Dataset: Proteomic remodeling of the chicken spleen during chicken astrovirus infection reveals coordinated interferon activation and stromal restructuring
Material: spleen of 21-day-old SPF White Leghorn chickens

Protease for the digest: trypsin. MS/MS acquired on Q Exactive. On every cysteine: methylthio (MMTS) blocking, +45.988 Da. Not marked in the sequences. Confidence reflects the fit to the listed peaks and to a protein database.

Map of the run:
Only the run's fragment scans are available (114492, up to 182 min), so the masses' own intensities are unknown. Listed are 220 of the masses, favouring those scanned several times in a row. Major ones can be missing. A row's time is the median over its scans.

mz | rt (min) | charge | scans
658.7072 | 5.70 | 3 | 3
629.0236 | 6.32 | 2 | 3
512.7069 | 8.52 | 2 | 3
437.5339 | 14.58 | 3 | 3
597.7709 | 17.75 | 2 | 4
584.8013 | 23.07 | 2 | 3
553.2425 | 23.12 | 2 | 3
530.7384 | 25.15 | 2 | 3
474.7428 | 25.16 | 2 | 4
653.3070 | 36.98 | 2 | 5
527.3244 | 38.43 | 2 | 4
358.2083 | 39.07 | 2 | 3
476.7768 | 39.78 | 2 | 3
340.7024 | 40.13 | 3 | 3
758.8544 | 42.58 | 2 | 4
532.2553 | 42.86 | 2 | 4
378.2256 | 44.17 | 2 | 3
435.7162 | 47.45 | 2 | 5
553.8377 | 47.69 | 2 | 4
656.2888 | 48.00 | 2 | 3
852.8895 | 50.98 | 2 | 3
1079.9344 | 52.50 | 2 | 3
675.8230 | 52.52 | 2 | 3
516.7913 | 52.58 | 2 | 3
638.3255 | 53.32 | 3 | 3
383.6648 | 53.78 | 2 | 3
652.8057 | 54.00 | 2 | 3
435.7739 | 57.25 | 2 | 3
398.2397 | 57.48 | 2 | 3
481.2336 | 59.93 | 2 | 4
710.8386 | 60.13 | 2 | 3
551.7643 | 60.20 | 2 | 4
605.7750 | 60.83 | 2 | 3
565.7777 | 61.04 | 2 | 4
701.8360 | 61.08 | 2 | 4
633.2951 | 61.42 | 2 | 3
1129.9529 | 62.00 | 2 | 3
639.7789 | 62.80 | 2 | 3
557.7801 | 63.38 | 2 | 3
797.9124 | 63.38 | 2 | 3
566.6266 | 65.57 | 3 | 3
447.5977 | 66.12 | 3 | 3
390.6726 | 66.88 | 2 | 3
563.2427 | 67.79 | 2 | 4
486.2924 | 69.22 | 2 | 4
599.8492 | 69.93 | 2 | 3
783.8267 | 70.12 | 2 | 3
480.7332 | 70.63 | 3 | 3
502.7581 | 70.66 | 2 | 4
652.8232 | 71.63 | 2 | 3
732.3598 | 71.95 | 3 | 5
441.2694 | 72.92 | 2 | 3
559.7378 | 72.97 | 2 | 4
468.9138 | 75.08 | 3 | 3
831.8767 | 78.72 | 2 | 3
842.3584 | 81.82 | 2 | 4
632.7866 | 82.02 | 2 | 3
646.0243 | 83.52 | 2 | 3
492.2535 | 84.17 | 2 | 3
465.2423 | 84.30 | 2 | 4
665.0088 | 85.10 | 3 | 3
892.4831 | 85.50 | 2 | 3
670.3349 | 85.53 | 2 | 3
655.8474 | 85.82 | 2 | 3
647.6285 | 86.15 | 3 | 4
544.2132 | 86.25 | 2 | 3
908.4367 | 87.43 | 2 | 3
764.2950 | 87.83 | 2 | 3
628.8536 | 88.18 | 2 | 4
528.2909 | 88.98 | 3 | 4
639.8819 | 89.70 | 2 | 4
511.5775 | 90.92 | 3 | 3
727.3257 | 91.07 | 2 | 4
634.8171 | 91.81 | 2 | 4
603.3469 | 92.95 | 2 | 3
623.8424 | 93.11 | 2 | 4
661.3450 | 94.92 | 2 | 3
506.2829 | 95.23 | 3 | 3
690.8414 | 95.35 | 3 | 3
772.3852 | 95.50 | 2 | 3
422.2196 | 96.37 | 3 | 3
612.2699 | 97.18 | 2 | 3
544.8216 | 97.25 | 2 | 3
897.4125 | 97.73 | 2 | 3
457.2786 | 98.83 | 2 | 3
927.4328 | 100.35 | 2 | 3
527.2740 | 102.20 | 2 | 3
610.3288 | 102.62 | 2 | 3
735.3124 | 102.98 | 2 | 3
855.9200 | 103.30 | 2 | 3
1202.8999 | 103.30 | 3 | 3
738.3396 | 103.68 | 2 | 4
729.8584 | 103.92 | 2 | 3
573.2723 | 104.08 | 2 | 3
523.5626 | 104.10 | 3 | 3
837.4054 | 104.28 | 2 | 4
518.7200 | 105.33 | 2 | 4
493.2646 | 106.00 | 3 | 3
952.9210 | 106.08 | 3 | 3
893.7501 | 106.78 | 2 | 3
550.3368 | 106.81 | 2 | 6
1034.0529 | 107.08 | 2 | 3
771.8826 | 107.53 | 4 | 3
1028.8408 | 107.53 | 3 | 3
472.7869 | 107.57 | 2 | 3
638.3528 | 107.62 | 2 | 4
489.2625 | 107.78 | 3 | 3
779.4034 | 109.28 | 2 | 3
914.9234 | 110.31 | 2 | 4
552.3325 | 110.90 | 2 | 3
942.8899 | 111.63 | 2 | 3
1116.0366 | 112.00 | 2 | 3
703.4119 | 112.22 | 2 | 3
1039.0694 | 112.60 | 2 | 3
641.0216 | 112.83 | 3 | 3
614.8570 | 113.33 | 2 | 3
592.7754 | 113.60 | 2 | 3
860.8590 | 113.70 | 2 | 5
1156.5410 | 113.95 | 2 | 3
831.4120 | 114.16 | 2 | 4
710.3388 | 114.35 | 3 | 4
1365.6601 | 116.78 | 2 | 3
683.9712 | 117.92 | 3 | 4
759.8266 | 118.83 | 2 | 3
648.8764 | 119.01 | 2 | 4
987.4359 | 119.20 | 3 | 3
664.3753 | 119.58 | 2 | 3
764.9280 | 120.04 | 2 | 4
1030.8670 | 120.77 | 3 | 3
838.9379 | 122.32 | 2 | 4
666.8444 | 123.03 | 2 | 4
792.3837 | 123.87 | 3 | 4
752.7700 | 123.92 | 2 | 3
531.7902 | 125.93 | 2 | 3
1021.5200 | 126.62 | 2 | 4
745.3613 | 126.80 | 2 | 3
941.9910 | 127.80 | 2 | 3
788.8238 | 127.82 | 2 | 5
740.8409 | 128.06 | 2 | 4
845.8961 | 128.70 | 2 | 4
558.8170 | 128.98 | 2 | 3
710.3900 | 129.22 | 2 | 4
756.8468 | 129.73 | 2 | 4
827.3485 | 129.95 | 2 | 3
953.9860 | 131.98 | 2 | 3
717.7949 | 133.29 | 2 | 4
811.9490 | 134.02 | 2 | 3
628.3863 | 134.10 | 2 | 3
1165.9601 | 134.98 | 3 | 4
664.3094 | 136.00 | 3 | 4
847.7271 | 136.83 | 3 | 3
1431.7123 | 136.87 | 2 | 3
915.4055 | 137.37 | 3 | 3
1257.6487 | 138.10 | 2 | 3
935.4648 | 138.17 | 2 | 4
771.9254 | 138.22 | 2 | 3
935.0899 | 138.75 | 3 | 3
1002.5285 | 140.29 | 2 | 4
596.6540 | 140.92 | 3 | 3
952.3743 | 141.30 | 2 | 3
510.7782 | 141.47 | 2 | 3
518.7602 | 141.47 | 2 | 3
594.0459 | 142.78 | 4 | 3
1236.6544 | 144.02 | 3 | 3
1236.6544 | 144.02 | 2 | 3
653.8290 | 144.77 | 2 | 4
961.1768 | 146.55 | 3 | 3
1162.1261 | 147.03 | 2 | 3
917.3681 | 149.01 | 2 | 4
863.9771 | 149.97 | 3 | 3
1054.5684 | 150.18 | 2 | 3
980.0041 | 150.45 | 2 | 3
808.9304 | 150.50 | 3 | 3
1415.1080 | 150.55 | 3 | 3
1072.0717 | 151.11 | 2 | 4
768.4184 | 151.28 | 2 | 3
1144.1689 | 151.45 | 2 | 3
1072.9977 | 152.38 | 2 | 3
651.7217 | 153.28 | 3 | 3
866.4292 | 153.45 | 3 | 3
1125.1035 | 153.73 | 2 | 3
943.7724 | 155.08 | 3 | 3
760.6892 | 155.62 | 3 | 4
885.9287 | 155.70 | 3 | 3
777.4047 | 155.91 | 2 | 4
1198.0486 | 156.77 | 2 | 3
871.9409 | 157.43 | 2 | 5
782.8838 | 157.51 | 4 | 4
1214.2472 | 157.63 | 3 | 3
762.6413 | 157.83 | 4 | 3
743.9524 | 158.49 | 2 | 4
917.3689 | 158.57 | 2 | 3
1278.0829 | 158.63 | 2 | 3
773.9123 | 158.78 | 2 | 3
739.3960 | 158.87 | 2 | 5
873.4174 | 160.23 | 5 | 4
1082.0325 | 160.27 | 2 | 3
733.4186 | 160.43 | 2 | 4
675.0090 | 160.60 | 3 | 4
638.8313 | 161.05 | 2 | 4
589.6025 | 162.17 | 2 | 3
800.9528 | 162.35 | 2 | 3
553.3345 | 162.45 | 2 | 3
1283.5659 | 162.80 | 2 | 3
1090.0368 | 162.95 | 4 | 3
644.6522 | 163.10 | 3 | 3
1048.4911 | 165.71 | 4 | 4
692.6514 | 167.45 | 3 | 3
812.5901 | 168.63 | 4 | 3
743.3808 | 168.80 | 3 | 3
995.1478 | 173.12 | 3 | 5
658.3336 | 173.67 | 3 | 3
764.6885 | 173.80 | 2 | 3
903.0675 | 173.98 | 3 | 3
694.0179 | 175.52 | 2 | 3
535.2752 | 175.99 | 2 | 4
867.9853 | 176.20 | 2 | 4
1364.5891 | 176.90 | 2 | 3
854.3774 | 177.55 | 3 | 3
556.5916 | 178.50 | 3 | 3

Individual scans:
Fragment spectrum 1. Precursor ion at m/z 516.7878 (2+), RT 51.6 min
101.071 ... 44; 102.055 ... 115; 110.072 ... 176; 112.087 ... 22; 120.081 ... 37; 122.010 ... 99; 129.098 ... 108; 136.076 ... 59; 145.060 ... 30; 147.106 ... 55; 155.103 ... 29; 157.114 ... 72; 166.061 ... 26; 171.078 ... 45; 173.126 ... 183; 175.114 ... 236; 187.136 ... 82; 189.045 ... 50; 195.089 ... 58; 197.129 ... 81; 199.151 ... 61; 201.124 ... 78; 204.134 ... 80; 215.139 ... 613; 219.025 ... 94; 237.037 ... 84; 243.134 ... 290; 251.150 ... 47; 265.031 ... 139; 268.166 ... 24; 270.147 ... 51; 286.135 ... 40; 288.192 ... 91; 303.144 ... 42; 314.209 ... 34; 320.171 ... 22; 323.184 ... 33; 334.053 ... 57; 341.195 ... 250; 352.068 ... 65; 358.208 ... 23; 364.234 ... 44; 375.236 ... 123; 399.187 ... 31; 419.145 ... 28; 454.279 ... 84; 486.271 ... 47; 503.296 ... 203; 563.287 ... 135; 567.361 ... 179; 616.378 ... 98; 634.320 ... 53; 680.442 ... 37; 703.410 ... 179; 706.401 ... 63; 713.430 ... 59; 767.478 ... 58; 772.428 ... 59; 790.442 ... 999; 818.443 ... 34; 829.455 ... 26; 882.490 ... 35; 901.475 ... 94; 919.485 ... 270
Likeliest peptide: LESSIQSLR (prob. 99%)
Fragment ions:
375.24,y_3+
503.30,y_4+
616.38,y_5+
703.41,y_6+
790.44,y_7+
919.49,y_8+
243.13,b_2+
358.21,y_3-NH3+
486.27,y_4-NH3+
772.43,y_7-H2O+
901.48,y_8-H2O+
399.19,b_4-H2O+
215.14,a_2+
201.12,int. SI
101.07,immonium Q
102.06,immonium E
112.09,immonium R-NH3
Likely co-fragmented peptide: CDSILIHGK (2+, m/z 516.25): y_2+ 204.13, b_2+ 265.03, y_3+ 341.20, y_4+ 454.28, y_5+ 567.36, y_6+ 680.44, y_7+ 767.48

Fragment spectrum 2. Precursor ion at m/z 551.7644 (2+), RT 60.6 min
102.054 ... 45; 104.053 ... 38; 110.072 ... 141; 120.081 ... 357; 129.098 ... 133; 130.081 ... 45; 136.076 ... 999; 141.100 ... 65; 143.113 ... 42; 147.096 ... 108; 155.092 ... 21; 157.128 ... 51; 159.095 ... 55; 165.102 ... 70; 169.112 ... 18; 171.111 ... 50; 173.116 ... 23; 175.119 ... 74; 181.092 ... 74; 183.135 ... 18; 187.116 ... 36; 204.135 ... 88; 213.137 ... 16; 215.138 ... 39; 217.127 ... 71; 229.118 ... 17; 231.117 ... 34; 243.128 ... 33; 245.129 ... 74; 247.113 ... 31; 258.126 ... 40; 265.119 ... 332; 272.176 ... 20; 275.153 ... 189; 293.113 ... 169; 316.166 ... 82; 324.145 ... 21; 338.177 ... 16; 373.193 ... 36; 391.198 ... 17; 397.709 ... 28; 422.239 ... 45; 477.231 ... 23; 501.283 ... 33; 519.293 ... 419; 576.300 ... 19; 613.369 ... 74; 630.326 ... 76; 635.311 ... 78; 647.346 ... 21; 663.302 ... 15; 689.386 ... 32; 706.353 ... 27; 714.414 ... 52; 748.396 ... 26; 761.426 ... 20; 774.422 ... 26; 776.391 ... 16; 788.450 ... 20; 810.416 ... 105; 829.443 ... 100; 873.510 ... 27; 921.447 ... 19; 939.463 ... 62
Likeliest peptide: YEYQPFAGK (prob. 99%)
Fragment ions:
204.14,y_2+
422.24,y_4+
519.29,y_5+
647.35,y_6+
810.42,y_7+
939.46,y_8+
293.11,b_2+
630.33,y_6-NH3+
921.45,y_8-H2O+
265.12,a_2+
245.13,int. PF
316.17,int. PFA
102.05,immonium E
120.08,immonium F
136.08,immonium Y

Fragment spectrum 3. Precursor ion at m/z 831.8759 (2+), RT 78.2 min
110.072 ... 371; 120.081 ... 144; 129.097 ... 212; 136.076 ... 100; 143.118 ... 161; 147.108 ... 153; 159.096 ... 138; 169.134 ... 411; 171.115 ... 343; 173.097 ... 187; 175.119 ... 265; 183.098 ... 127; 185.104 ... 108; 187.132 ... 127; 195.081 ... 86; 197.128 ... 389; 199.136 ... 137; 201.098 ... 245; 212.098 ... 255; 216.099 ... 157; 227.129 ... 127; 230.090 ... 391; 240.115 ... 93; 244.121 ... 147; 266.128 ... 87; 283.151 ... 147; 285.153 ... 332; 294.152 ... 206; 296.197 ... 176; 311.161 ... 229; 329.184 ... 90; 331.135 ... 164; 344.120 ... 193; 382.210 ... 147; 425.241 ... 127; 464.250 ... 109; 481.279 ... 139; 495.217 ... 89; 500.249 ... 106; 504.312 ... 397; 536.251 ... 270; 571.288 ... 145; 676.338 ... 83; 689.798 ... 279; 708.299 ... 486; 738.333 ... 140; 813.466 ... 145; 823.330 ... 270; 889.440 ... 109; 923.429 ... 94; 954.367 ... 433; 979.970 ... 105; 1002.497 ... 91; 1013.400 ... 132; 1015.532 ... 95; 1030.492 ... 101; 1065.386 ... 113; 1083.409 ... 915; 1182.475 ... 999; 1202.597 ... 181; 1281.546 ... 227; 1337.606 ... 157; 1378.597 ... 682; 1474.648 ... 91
Likeliest peptide: VANPVVEMDGDEMTR (prob. 99%)
Fragment ions:
175.12,y_1+
536.25,y_4+
708.30,y_6+
823.33,y_7+
954.37,y_8+
1083.41,y_9+
1182.48,y_10+
1281.55,y_11+
1378.60,y_12+
689.80,y_12++
171.12,b_2+
285.15,b_3+
382.21,b_4+
481.28,b_5+
464.25,b_5-NH3+
143.12,a_2+
169.13,int. PV-CO
197.13,int. PV
296.20,int. PVV
425.24,int. PVVE

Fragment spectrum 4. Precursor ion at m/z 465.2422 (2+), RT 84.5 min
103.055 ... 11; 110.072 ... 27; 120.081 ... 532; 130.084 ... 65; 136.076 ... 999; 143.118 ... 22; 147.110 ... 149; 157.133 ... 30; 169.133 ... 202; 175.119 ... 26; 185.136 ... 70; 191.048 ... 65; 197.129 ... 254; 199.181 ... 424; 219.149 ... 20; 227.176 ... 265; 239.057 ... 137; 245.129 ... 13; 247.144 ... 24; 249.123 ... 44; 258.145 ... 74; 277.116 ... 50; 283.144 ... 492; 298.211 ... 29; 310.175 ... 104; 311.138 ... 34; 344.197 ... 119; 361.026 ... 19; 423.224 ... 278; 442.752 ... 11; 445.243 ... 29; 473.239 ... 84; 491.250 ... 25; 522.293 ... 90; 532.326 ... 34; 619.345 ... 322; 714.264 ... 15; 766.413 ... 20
Likeliest peptide: YFPVFEK (prob. 95%)
Fragment ions:
423.22,y_3+
522.29,y_4+
619.35,y_5+
310.18,y_5++
766.41,y_6+
311.14,b_2+
130.08,y_1-NH3+
258.15,y_2-H2O+
283.14,a_2+
169.13,int. PV-CO
197.13,int. PV
219.15,int. VF-CO
245.13,int. FP
247.14,int. VF
249.12,int. FE-CO
277.12,int. FE
344.20,int. FPV
473.24,int. PVFE
120.08,immonium F
136.08,immonium Y

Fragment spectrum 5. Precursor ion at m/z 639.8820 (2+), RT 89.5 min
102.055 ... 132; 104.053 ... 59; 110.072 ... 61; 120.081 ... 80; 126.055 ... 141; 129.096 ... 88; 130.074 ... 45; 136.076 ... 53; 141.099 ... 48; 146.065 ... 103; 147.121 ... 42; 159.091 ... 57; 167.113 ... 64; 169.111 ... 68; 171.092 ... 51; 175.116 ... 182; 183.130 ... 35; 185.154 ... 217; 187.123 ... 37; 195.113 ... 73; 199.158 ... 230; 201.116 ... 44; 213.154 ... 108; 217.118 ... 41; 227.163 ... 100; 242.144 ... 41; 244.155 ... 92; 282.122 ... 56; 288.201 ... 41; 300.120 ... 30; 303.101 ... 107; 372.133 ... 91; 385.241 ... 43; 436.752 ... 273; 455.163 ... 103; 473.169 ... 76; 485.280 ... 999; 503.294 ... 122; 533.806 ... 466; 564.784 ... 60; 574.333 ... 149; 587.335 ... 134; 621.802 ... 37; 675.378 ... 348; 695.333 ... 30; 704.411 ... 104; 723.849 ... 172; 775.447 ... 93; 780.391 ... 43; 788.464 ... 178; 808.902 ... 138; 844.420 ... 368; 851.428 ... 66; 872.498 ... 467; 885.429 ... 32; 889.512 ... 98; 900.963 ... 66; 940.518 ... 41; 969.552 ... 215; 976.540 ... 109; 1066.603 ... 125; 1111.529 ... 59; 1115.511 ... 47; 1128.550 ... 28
Likeliest peptide: VLPPPAGYVPIR (prob. 99%)
Fragment ions:
175.12,y_1+
288.20,y_2+
704.41,y_6+
775.45,y_7+
872.50,y_8+
436.75,y_8++
969.55,y_9+
485.28,y_9++
1066.60,y_10+
533.81,y_10++
136.08,immonium Y

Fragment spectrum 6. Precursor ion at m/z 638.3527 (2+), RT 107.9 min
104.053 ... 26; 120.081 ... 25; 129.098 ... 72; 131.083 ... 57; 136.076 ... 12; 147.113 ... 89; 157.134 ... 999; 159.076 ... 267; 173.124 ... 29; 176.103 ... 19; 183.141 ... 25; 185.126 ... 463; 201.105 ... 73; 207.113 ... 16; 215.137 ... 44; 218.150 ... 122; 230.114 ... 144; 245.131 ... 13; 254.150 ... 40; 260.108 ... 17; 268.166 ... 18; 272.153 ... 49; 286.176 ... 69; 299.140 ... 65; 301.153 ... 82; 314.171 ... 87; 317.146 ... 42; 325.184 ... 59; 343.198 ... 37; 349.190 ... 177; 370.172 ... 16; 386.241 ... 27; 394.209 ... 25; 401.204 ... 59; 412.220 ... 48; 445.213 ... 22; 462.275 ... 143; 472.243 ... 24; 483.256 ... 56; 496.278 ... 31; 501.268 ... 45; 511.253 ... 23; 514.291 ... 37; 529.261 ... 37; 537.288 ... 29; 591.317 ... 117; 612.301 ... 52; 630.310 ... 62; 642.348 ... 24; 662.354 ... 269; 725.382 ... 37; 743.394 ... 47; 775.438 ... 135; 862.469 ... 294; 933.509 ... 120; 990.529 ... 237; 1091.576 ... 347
Likeliest peptide: AITGASLAEIMAK (prob. 99%)
Fragment ions:
147.11,y_1+
218.15,y_2+
349.19,y_3+
462.28,y_4+
591.32,y_5+
662.35,y_6+
775.44,y_7+
862.47,y_8+
933.51,y_9+
990.53,y_10+
1091.58,y_11+
185.13,b_2+
286.18,b_3+
343.20,b_4+
501.27,b_6+
537.29,y_11-H2O++
268.17,b_3-H2O+
325.18,b_4-H2O+
483.26,b_6-H2O+
157.13,a_2+
131.08,int. TG-CO
159.08,int. TG
215.14,int. IT
230.11,int. TGA
245.13,int. IM
314.17,int. LAE
317.15,int. TGAS
401.20,int. SLAE
445.21,int. AEIM
104.05,immonium M

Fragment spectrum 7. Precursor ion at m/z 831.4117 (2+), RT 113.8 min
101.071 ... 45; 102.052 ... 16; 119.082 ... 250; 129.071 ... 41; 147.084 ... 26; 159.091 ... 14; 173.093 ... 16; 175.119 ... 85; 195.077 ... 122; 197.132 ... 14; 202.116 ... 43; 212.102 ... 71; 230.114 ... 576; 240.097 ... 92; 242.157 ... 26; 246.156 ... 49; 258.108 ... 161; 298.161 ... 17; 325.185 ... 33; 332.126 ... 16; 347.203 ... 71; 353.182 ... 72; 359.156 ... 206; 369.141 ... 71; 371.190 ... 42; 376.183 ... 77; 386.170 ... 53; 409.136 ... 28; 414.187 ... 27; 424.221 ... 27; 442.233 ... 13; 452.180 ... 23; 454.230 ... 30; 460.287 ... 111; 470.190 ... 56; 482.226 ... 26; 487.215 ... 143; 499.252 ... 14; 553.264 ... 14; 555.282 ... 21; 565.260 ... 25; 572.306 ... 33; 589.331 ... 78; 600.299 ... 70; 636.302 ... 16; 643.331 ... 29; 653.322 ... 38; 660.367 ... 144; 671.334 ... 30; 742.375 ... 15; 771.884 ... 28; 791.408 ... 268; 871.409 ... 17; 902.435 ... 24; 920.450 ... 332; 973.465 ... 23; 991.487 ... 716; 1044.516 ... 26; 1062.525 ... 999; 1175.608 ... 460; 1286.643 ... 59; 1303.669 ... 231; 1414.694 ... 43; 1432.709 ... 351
Likeliest peptide: TQEQLAAEMAELTAR (prob. 99%)
Fragment ions:
175.12,y_1+
246.16,y_2+
347.20,y_3+
460.29,y_4+
589.33,y_5+
660.37,y_6+
791.41,y_7+
920.45,y_8+
991.49,y_9+
1062.53,y_10+
1175.61,y_11+
1303.67,y_12+
1432.71,y_13+
230.11,b_2+
359.16,b_3+
487.22,b_4+
600.30,b_5+
671.33,b_6+
742.38,b_7+
871.41,b_8+
572.31,y_5-NH3+
902.44,y_8-H2O+
1044.52,y_10-H2O+
1286.64,y_12-NH3+
1414.69,y_13-H2O+
771.88,y_14-H2O++
212.10,b_2-H2O+
470.19,b_4-NH3+
653.32,b_6-H2O+
202.12,a_2+
173.09,int. TA
240.10,int. QE-H2O
258.11,int. QE
332.13,int. AEM
353.18,int. EQL-H2O
371.19,int. EQL
386.17,int. QEQ
442.23,int. EQLA
499.25,int. QEQL
101.07,immonium Q

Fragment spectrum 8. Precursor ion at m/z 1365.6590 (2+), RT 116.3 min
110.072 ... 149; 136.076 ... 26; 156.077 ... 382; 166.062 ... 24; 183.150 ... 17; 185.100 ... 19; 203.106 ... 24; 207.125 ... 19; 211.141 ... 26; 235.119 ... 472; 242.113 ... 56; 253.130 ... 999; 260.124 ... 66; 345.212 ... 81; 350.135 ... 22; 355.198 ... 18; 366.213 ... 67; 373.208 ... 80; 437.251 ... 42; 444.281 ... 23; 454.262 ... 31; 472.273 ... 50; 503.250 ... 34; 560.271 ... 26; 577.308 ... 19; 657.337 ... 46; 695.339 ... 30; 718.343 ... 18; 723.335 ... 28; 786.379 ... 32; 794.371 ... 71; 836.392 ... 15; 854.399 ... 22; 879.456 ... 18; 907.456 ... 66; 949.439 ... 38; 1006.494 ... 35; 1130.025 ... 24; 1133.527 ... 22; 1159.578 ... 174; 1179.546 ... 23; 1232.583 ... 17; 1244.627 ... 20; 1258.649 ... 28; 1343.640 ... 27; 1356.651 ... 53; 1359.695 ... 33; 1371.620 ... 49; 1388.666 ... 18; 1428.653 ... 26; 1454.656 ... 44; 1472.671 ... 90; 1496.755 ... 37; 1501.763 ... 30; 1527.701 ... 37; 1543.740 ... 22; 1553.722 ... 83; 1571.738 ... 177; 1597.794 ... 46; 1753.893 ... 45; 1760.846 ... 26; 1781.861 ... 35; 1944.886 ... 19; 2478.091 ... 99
Likeliest peptide: TTGIVMDSGDGVTHTVPIYEGYALPH (prob. 99%)
Fragment ions:
156.08,y_1+
253.13,y_2+
366.21,y_3+
437.25,y_4+
657.34,y_6+
786.38,y_7+
949.44,y_8+
1159.58,y_10+
1258.65,y_11+
1359.70,y_12+
1496.76,y_13+
1597.79,y_14+
1753.89,y_16+
1130.03,y_21++
203.11,b_2+
260.12,b_3+
373.21,b_4+
472.27,b_5+
718.34,b_7+
1371.62,b_14+
1472.67,b_15+
1571.74,b_16+
1781.86,b_18+
235.12,y_2-H2O+
242.11,b_3-H2O+
355.20,b_4-H2O+
454.26,b_5-H2O+
1454.66,b_15-H2O+
1553.72,b_16-H2O+
345.21,a_4+
444.28,a_5+
1543.74,a_16+
1356.65,prec-H2O++
350.14,int. YEG
503.25,int. PIYE
560.27,int. PIYEG
723.34,int. PIYEGY
110.07,immonium H
136.08,immonium Y

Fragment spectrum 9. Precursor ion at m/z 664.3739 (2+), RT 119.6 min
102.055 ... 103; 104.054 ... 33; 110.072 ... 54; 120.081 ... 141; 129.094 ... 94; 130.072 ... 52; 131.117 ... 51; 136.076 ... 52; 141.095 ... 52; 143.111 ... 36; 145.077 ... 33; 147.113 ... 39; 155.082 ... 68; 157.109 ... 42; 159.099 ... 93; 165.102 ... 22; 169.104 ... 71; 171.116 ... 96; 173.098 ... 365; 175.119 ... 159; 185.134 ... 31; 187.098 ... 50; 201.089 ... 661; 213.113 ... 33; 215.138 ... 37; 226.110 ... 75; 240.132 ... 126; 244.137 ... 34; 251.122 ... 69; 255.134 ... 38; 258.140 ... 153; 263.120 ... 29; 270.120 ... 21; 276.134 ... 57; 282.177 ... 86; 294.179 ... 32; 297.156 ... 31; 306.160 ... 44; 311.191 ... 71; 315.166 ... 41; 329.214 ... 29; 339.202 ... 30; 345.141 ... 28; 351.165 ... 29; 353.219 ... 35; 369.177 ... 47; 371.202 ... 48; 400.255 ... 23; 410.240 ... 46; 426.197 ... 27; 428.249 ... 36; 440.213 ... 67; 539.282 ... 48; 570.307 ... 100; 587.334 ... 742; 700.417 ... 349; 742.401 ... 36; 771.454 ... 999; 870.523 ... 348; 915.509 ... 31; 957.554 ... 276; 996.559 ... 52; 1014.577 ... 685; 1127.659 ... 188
Likeliest peptide: AELGSVALPAIMR (prob. 99%)
Fragment ions:
175.12,y_1+
306.16,y_2+
587.33,y_5+
700.42,y_6+
771.45,y_7+
870.52,y_8+
957.55,y_9+
1014.58,y_10+
1127.66,y_11+
201.09,b_2+
157.11,y_1-H2O+
570.31,y_5-NH3+
996.56,y_10-H2O+
440.21,b_5-H2O+
539.28,b_6-H2O+
315.17,int. GSVA
353.22,int. ALPA
102.06,immonium E
104.05,immonium M

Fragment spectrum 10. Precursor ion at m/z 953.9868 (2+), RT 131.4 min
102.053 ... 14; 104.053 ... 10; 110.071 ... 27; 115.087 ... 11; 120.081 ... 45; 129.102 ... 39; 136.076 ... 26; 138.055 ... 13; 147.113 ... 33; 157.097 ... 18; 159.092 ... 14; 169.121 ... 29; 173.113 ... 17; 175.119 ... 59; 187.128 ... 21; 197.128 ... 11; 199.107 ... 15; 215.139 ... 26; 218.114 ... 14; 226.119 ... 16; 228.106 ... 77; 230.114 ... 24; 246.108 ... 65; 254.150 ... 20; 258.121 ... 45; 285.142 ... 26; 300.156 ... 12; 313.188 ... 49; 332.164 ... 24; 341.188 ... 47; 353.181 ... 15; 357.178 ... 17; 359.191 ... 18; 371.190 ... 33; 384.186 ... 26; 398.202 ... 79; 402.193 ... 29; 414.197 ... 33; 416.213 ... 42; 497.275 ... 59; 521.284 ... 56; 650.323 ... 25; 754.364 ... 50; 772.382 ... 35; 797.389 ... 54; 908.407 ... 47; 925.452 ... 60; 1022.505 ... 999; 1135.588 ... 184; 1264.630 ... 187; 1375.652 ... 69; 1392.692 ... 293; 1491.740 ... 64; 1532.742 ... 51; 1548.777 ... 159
Likeliest peptide: SGTIGVQELPGAFEAAGFR (prob. 99%)
Fragment ions:
175.12,y_1+
521.28,y_5+
650.32,y_6+
797.39,y_7+
925.45,y_9+
1022.51,y_10+
1135.59,y_11+
1264.63,y_12+
1392.69,y_13+
1548.78,y_15+
246.11,b_3+
359.19,b_4+
416.21,b_5+
772.38,b_8+
1375.65,y_13-NH3+
398.20,b_5-H2O+
497.28,b_6-H2O+
218.11,a_3+
129.10,int. GV-CO
157.10,int. GV
197.13,int. TI-H2O
215.14,int. TI
226.12,int. PGA
353.18,int. QEL-H2O
357.18,int. VQE
371.19,int. QEL
414.20,int. GVQE
120.08,immonium F

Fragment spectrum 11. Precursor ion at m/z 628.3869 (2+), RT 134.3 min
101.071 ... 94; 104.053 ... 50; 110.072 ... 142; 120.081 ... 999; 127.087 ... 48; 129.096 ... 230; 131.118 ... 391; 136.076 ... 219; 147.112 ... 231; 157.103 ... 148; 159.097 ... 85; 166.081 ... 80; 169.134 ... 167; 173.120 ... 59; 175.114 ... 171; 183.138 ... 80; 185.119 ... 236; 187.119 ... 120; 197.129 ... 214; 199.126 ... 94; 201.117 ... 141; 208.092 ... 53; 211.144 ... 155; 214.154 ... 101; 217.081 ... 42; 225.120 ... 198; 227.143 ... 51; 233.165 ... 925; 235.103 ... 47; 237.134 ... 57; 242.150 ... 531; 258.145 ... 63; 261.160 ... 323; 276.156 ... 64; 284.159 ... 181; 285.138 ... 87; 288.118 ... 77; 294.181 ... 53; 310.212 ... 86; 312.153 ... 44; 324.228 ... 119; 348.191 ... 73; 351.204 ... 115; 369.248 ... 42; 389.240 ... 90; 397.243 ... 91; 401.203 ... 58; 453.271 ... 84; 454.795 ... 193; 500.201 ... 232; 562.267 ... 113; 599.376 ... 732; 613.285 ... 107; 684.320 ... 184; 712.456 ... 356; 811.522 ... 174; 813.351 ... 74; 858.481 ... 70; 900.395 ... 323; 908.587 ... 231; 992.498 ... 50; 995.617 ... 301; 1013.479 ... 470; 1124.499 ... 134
Likeliest peptide: FISPVLPLIEK (prob. 99%)
Fragment ions:
147.11,y_1+
276.16,y_2+
389.24,y_3+
599.38,y_5+
712.46,y_6+
811.52,y_7+
908.59,y_8+
454.80,y_8++
995.62,y_9+
261.16,b_2+
348.19,b_3+
258.15,y_2-H2O+
233.17,a_2+
169.13,int. PV-CO
197.13,int. PV
211.14,int. LP
284.16,int. SPV
310.21,int. PVL
324.23,int. LPL
397.24,int. ISPV
453.27,int. PLIE
120.08,immonium F

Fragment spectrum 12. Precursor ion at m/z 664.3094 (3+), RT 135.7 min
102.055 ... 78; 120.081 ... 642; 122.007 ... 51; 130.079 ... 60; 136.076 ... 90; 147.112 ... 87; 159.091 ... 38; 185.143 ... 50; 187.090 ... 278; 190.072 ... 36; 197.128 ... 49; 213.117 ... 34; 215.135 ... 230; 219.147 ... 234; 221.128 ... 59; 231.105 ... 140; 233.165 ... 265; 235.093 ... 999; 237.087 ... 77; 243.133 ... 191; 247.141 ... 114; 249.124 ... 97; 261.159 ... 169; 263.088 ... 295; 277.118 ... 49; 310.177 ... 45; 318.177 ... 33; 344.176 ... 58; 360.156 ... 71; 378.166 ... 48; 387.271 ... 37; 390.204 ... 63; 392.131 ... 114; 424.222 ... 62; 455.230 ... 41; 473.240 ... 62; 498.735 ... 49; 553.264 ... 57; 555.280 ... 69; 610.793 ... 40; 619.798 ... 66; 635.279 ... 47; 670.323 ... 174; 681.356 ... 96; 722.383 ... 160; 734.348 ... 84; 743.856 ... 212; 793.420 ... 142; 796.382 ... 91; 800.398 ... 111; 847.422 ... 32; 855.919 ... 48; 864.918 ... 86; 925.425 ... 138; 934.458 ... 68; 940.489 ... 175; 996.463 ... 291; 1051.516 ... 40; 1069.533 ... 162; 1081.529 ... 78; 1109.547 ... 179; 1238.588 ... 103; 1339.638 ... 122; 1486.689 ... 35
Likeliest peptide: CLELFTELAEDKENYK (prob. 99%)
Fragment ions:
147.11,y_1+
310.18,y_2+
424.22,y_3+
553.26,y_4+
681.36,y_5+
796.38,y_6+
925.43,y_7+
996.46,y_8+
498.74,y_8++
1109.55,y_9+
555.28,y_9++
1238.59,y_10+
619.80,y_10++
1339.64,y_11+
670.32,y_11++
743.86,y_12++
800.40,y_13++
864.92,y_14++
263.09,b_2+
392.13,b_3+
610.79,y_10-H2O++
855.92,y_14-H2O++
122.01,a_1+
235.09,a_2+
221.13,int. FT-CO
233.17,int. LF-CO
243.13,int. LE
249.12,int. FT
261.16,int. LF
360.16,int. FTE-H2O
378.17,int. FTE
390.20,int. ELF
102.06,immonium E
120.08,immonium F
136.08,immonium Y

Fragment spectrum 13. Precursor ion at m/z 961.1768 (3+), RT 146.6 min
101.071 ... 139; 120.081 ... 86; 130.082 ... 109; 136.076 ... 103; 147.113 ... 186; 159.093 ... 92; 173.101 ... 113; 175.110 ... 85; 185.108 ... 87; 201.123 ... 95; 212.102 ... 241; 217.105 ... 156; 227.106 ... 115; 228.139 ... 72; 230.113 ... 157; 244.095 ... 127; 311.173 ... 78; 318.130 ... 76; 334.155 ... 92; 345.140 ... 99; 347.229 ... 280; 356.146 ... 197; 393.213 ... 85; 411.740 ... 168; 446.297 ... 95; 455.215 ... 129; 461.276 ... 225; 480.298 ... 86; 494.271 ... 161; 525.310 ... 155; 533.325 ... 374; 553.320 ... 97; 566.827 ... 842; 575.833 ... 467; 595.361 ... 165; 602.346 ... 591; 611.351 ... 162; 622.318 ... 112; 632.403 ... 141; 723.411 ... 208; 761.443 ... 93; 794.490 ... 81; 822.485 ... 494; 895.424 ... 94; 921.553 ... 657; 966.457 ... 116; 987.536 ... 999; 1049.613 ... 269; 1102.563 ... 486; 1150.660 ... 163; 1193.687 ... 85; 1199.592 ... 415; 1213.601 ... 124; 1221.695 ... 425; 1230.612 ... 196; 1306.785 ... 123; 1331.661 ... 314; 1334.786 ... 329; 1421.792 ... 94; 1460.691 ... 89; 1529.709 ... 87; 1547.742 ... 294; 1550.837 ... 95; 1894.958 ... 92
Likeliest peptide: RPLIDQVVQTALSETQDPEEVSVTVK (prob. 99%)
Fragment ions:
147.11,y_1+
347.23,y_3+
446.30,y_4+
533.33,y_5+
632.40,y_6+
761.44,y_7+
987.54,y_9+
494.27,y_9++
1102.56,y_10+
1230.61,y_11+
1331.66,y_12+
1460.69,y_13+
1547.74,y_14+
595.36,b_5+
723.41,b_6+
822.49,b_7+
411.74,b_7++
921.55,b_8+
461.28,b_8++
1049.61,b_9+
525.31,b_9++
1150.66,b_10+
575.83,b_10++
1221.70,b_11+
611.35,b_11++
1334.79,b_12+
1421.79,b_13+
1550.84,b_14+
1894.96,b_17+
1213.60,y_11-NH3+
1529.71,y_14-H2O+
566.83,b_10-H2O++
602.35,b_11-H2O++
794.49,a_7+
1306.79,a_12+
201.12,int. LS
212.10,int. QT-H2O
230.11,int. QT
244.10,int. DQ
318.13,int. SET
345.14,int. TQD
356.15,int. PEE
455.22,int. PEEV
101.07,immonium Q

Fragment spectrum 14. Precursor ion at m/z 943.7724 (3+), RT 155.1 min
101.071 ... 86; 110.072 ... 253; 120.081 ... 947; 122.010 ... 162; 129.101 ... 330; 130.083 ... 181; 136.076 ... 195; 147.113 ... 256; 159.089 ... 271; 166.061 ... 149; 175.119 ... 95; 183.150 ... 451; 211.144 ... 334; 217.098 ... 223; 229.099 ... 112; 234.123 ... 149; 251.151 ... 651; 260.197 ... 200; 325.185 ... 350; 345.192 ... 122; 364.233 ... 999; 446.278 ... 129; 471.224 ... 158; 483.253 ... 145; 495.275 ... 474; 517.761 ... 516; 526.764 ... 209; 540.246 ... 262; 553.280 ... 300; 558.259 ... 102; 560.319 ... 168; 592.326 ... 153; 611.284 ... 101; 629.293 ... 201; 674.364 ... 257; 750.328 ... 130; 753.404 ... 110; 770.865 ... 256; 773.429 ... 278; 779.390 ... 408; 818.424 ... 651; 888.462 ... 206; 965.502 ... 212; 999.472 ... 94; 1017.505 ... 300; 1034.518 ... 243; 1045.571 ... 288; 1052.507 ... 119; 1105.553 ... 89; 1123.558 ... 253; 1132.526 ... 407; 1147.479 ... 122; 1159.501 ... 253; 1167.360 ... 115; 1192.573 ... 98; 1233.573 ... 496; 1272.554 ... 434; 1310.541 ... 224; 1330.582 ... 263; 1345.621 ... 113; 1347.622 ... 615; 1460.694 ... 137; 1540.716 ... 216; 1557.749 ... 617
Likeliest peptide: IHIMPPEFSACPLNTDEDVNNWLK (prob. 99%)
Fragment ions:
147.11,y_1+
260.20,y_2+
446.28,y_3+
560.32,y_4+
674.36,y_5+
773.43,y_6+
888.46,y_7+
1017.51,y_8+
1132.53,y_9+
1233.57,y_10+
1347.62,y_11+
1460.69,y_12+
1557.75,y_13+
779.39,y_13++
251.15,b_2+
364.23,b_3+
495.28,b_4+
592.33,b_5+
345.19,b_6++
818.42,b_7+
965.50,b_8+
483.25,b_8++
1052.51,b_9+
526.76,b_9++
1123.56,b_10+
1272.55,b_11+
129.10,y_1-H2O+
999.47,y_8-H2O+
558.26,y_9-NH3++
1330.58,y_11-NH3+
1540.72,y_13-NH3+
770.87,y_13-NH3++
1159.50,y_20-NH3++
1034.52,b_9-H2O+
517.76,b_9-H2O++
1105.55,b_10-H2O+
553.28,b_10-H2O++
183.15,int. PL-CO
211.14,int. PL
229.10,int. MP
325.19,int. PLN
471.22,int. PPEF
629.29,int. PPEFSA
110.07,immonium H
120.08,immonium F

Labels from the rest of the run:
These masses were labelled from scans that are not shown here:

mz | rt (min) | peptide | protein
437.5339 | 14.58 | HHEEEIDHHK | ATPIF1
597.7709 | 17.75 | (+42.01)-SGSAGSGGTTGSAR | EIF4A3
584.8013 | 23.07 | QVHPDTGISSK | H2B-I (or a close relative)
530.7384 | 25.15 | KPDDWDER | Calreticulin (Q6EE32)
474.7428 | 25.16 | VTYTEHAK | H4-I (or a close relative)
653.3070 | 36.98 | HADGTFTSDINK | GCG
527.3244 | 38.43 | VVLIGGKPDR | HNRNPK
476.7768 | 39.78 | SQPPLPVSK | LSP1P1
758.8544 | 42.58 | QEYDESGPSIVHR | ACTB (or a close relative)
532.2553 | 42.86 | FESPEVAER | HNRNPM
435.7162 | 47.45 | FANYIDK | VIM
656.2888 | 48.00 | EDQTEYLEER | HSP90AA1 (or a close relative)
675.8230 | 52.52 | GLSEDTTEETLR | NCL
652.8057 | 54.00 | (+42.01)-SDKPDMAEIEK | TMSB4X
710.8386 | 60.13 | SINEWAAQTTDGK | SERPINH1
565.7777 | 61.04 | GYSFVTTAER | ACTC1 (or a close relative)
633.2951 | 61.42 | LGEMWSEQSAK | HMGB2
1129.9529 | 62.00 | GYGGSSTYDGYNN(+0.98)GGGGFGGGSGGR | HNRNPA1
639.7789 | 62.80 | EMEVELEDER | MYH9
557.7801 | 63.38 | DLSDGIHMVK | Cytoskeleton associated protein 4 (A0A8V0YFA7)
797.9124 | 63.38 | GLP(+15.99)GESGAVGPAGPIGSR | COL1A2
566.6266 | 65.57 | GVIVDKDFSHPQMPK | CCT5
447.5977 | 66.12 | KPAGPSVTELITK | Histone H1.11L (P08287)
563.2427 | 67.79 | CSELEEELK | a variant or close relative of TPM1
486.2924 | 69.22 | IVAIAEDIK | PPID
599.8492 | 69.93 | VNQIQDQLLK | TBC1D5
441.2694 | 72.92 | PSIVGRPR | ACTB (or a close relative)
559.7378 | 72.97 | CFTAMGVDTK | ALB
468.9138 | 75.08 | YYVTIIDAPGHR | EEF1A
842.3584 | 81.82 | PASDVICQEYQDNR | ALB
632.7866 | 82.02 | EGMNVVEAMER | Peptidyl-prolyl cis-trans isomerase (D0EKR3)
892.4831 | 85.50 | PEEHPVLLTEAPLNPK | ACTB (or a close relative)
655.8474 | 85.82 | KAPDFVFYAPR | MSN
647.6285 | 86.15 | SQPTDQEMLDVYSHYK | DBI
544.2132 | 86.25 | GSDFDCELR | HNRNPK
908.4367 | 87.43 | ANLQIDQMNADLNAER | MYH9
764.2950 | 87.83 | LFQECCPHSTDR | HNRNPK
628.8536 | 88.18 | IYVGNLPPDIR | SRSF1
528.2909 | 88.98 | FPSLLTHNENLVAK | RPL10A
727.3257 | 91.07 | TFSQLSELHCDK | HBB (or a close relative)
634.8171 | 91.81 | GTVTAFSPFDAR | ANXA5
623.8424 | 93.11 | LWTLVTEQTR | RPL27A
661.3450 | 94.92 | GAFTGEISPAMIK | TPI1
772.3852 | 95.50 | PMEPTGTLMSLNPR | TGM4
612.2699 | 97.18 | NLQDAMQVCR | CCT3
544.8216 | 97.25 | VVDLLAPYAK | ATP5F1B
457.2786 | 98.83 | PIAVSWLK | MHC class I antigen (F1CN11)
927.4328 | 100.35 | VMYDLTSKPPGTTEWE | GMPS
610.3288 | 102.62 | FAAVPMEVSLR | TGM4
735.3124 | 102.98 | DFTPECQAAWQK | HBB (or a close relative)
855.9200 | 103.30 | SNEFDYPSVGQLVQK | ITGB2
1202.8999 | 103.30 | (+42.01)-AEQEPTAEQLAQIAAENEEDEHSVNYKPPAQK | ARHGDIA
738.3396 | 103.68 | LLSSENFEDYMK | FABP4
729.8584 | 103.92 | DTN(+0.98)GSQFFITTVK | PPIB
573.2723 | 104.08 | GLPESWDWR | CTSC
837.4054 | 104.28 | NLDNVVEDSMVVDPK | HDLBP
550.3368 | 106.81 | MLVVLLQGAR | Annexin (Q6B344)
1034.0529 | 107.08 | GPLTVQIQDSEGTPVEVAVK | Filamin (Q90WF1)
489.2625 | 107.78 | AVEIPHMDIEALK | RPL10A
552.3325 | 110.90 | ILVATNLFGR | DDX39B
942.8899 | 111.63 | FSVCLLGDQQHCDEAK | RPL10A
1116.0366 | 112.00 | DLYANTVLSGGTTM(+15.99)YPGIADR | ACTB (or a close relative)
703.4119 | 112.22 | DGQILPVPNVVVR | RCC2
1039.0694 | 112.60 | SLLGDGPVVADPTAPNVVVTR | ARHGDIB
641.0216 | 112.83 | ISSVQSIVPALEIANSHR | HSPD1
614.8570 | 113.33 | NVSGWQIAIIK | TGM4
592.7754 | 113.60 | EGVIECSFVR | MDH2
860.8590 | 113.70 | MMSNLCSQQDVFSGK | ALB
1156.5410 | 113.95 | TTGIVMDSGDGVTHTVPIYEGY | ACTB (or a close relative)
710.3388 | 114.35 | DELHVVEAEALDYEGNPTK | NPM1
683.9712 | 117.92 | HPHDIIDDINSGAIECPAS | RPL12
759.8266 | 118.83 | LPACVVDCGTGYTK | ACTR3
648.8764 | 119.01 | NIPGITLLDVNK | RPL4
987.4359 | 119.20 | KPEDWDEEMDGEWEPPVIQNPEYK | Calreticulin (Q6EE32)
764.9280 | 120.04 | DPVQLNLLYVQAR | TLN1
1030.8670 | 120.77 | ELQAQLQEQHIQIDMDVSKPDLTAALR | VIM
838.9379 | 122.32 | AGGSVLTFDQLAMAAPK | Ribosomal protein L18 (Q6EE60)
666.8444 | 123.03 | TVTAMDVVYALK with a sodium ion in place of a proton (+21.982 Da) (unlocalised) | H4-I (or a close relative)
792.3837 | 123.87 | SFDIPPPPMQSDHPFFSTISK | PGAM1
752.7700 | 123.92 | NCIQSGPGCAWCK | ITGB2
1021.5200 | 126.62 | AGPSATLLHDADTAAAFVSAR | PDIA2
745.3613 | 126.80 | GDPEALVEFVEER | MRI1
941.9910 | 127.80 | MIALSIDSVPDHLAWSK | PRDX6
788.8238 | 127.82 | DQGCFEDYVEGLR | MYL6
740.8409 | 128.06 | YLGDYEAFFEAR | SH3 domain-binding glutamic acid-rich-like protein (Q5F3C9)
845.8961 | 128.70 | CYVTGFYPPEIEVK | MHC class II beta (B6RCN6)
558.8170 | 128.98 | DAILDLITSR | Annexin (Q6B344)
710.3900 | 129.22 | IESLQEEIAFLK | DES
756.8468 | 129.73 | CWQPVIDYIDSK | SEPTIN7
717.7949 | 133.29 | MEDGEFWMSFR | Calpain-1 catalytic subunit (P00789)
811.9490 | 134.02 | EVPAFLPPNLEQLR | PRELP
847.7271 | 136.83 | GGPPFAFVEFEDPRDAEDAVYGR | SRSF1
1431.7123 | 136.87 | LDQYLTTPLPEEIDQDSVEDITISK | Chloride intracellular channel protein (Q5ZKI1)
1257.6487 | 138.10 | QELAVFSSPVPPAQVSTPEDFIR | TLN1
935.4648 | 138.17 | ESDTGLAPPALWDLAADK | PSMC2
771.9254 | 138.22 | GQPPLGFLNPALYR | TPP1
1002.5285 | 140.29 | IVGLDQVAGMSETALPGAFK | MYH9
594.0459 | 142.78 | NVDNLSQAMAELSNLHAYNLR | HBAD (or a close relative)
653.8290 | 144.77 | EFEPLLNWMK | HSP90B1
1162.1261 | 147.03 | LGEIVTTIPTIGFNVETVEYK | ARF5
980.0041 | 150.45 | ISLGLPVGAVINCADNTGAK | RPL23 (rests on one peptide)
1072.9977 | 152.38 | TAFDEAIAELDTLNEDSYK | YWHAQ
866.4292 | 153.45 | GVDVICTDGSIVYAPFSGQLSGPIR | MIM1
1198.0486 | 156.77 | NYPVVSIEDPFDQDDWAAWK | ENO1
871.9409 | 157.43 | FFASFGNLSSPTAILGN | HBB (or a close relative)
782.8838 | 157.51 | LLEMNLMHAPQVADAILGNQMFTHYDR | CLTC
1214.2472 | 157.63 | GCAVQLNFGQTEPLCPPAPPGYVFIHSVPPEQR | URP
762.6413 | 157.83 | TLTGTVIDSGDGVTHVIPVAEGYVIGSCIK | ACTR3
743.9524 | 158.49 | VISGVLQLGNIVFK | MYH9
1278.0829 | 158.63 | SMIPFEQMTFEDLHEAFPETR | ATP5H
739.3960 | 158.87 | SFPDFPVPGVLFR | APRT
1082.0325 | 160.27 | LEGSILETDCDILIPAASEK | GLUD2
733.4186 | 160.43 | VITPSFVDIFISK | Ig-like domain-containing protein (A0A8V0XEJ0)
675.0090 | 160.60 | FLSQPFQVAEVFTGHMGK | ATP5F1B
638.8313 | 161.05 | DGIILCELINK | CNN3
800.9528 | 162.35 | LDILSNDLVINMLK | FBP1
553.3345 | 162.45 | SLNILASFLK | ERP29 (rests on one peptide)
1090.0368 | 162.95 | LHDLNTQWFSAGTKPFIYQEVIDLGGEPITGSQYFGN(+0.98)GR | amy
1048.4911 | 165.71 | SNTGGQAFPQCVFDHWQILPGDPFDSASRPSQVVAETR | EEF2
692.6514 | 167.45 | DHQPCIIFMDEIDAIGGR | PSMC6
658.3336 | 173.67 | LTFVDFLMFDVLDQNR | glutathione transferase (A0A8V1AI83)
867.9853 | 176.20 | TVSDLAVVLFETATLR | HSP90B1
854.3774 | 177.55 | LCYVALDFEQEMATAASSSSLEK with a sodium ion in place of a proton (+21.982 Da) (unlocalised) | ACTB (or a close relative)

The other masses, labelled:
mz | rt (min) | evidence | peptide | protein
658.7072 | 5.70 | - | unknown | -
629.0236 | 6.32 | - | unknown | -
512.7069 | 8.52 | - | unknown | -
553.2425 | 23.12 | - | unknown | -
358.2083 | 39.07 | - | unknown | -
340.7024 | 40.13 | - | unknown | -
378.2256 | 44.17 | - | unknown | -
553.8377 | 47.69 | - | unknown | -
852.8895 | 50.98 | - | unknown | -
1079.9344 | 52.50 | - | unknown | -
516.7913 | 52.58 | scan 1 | LESSIQSLR | IQGAP2
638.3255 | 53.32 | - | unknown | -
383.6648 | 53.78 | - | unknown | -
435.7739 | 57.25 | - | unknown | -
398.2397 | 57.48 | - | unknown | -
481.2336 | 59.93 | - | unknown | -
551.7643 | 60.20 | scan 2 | YEYQPFAGK | WDR1
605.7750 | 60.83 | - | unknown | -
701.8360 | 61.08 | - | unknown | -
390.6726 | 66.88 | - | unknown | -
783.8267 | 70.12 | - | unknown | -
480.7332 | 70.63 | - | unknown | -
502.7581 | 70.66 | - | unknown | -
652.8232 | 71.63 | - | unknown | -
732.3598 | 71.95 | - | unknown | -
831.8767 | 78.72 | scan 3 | VANPVVEMDGDEMTR | Isocitrate dehydrogenase [NADP] (Q5ZL82)
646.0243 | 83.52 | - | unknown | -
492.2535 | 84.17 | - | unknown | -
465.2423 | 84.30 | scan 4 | YFPVFEK | Glutathione S-transferase (Q08392)
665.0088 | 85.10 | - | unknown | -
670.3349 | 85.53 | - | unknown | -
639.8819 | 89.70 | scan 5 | VLPPPAGYVPIR | SF3B1
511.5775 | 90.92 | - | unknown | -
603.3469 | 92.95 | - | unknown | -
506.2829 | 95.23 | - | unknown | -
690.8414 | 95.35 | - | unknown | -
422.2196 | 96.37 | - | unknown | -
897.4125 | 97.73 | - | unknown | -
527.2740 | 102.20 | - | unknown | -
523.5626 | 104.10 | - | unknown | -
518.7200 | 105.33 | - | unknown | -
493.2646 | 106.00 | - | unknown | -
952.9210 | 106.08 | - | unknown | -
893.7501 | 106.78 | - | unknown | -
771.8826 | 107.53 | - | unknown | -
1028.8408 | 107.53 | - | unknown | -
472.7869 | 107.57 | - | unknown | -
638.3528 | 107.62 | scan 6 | AITGASLAEIMAK | RPL24
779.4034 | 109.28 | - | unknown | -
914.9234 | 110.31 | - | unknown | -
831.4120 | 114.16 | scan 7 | TQEQLAAEMAELTAR | MSN
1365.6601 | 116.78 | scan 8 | TTGIVMDSGDGVTHTVPIYEGYALPH | ACTB (or a close relative)
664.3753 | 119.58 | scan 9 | AELGSVALPAIMR | TLN1
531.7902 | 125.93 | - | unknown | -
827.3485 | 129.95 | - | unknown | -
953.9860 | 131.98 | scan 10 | SGTIGVQELPGAFEAAGFR | Calpain small subunit (O42134)
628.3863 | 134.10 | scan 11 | FISPVLPLIEK | NIPSNAP3A
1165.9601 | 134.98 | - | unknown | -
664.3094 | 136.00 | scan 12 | CLELFTELAEDKENYK | HSP90AA1 (or a close relative)
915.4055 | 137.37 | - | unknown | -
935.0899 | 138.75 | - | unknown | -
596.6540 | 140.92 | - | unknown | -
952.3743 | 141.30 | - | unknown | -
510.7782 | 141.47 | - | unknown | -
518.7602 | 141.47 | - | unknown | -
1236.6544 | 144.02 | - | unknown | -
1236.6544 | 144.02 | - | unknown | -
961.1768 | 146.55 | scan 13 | RPLIDQVVQTALSETQDPEEVSVTVK | CLTC
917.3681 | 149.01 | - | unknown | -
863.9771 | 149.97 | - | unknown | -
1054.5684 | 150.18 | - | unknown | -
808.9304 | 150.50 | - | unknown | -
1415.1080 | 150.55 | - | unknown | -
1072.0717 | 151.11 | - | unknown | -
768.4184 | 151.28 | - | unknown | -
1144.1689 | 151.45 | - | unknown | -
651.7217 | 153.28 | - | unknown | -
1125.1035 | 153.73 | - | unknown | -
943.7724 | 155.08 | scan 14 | IHIMPPEFSACPLNTDEDVNNWLK | C11orf54
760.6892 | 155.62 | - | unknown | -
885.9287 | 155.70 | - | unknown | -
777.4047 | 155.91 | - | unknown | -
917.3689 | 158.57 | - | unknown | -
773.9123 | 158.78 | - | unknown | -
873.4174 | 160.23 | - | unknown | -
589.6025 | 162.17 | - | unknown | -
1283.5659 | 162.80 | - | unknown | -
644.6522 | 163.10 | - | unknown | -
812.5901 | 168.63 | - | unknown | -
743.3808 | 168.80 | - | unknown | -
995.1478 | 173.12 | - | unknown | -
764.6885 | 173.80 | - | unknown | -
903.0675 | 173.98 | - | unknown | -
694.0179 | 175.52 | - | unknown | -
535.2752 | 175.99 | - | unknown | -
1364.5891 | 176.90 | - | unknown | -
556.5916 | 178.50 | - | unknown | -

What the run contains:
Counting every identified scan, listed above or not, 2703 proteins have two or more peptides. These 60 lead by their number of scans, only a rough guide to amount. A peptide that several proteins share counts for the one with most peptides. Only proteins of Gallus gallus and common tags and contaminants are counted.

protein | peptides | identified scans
Hemoglobin subunit alpha-A (HBAA, P01994) | 31 | 906
Actin, cytoplasmic 1 (ACTB, P60706) | 82 | 671
Hemoglobin subunit beta (HBB, P02112) | 50 | 632
Albumin (ALB, P19121) | 75 | 413
Hemoglobin subunit alpha-D (HBAD, P02001) | 25 | 405
Myosin-9 (MYH9, P14105) | 128 | 295
Histone H4 (H4-I, P62801) (or a close relative) | 15 | 254
Elongation factor 1-alpha 1 (EEF1A, Q90835) | 43 | 247
Tubulin beta-7 chain (P09244) | 43 | 232
Tubulin alpha-1A chain (TUBA1A, P02552) | 36 | 211
Lymphocyte cytosolic protein 1 (LCP1, A0A8V0XLM7) | 53 | 174
Alpha-amylase (amy, Q98942) | 48 | 163
Histone H2A-IV (P02263) | 22 | 149
Talin-1 (TLN1, P54939) | 101 | 144
Alpha-enolase (ENO1, P51913) | 28 | 142
Dynein heavy chain, cytosolic (DYNC1H1, F1NKL4) | 107 | 135
Heat shock protein HSP 90-alpha (HSP90AA1, P11501) | 48 | 132
Annexin (Q6B344) | 50 | 130
Elongation factor 2 (EEF2, Q90705) | 49 | 130
Vimentin (VIM, P09654) | 43 | 125
Spectrin alpha chain, non-erythrocytic 1 (SPTAN1, P07751) | 92 | 124
Heat shock cognate 71 kDa protein (HSPA8, O73885) | 37 | 124
Alpha-actinin-4 (ACTN4, Q90734) | 54 | 116
Endoplasmic reticulum chaperone BiP (HSPA5, Q90593) | 37 | 113
Pyruvate kinase PKM (PKM, P00548) | 37 | 112
Moesin (MSN, A0A1D5NYK7) | 52 | 111
Glyceraldehyde-3-phosphate dehydrogenase (GAPDH, P00356) | 29 | 111
Myosin-11 (MYH11, P10587) | 70 | 108
Calreticulin (Q6EE32) | 27 | 106
Endoplasmin (HSP90B1, P08110) | 43 | 105
Filamin (Q90WF1) | 69 | 104
Destrin (DSTN, P18359) | 23 | 103
Filamin B (FLNB, A0A1D5NYG3) | 76 | 102
Peptidyl-prolyl cis-trans isomerase (D0EKR3) | 21 | 102
Spectrin beta chain (SPTBN1, A0A1D5PJY1) | 78 | 101
Clathrin heavy chain (CLTC, A0A8V1ABS2) | 66 | 100
Protein disulfide-isomerase A3 (PDIA3, Q8JG64) | 44 | 97
ATP synthase F(1) complex catalytic subunit beta, mitochondrial (ATP5F1B, Q5ZLC5) | 29 | 95
Triosephosphate isomerase (TPI1, P00940) | 21 | 92
Histone H2B 1/2/3/4/6 (H2B-I, P0C1H3) (or a close relative) | 19 | 92
Protein-glutamine gamma-glutamyltransferase 4 (TGM4, A0A1D5P5P9) | 34 | 84
IQ motif containing GTPase activating protein 3 (IQGAP1, A0A8V0WZC4) | 54 | 80
Alpha-actinin-1 (ACTN1, P05094) | 33 | 80
Pro-glucagon (GCG, P68259) | 20 | 77
14-3-3 protein epsilon (YWHAE, Q5ZMT0) | 22 | 75
Transitional endoplasmic reticulum ATPase (VCP, A0A8V0YHC8) | 45 | 72
Desmin (DES, P02542) | 35 | 71
Histone H3.2 (H3-I, P84229) | 15 | 71
Protein disulfide-isomerase (P4HB, P09102) | 29 | 70
Vinculin (VCL, P12003) | 50 | 63
Phosphoglycerate kinase (PGK, P51903) | 25 | 63
Tropomyosin alpha-1 chain (TPM1, P04268) | 33 | 62
Myeloid protein 1 (MIM1, P08940) | 20 | 62
Eukaryotic translation initiation factor 3 subunit A (EIF3A, A0A8V0XE72) | 45 | 60
Uncharacterized protein (SIIL, A0A8V0Y3X9) | 33 | 60
Rab GDP dissociation inhibitor (GDI1, A0A8V0XWE1) | 35 | 59
Heterogeneous nuclear ribonucleoprotein A2/B1 (HNRNPA2B1, Q5ZME1) | 21 | 58
Actin-related protein 3 (ACTR3, Q90WD0) | 24 | 57
ATP synthase subunit alpha (ATP5F1AZ, A0A1D5PN54) | 29 | 56
Transgelin (TAGLN2, A0A8V1ALH2) | 17 | 56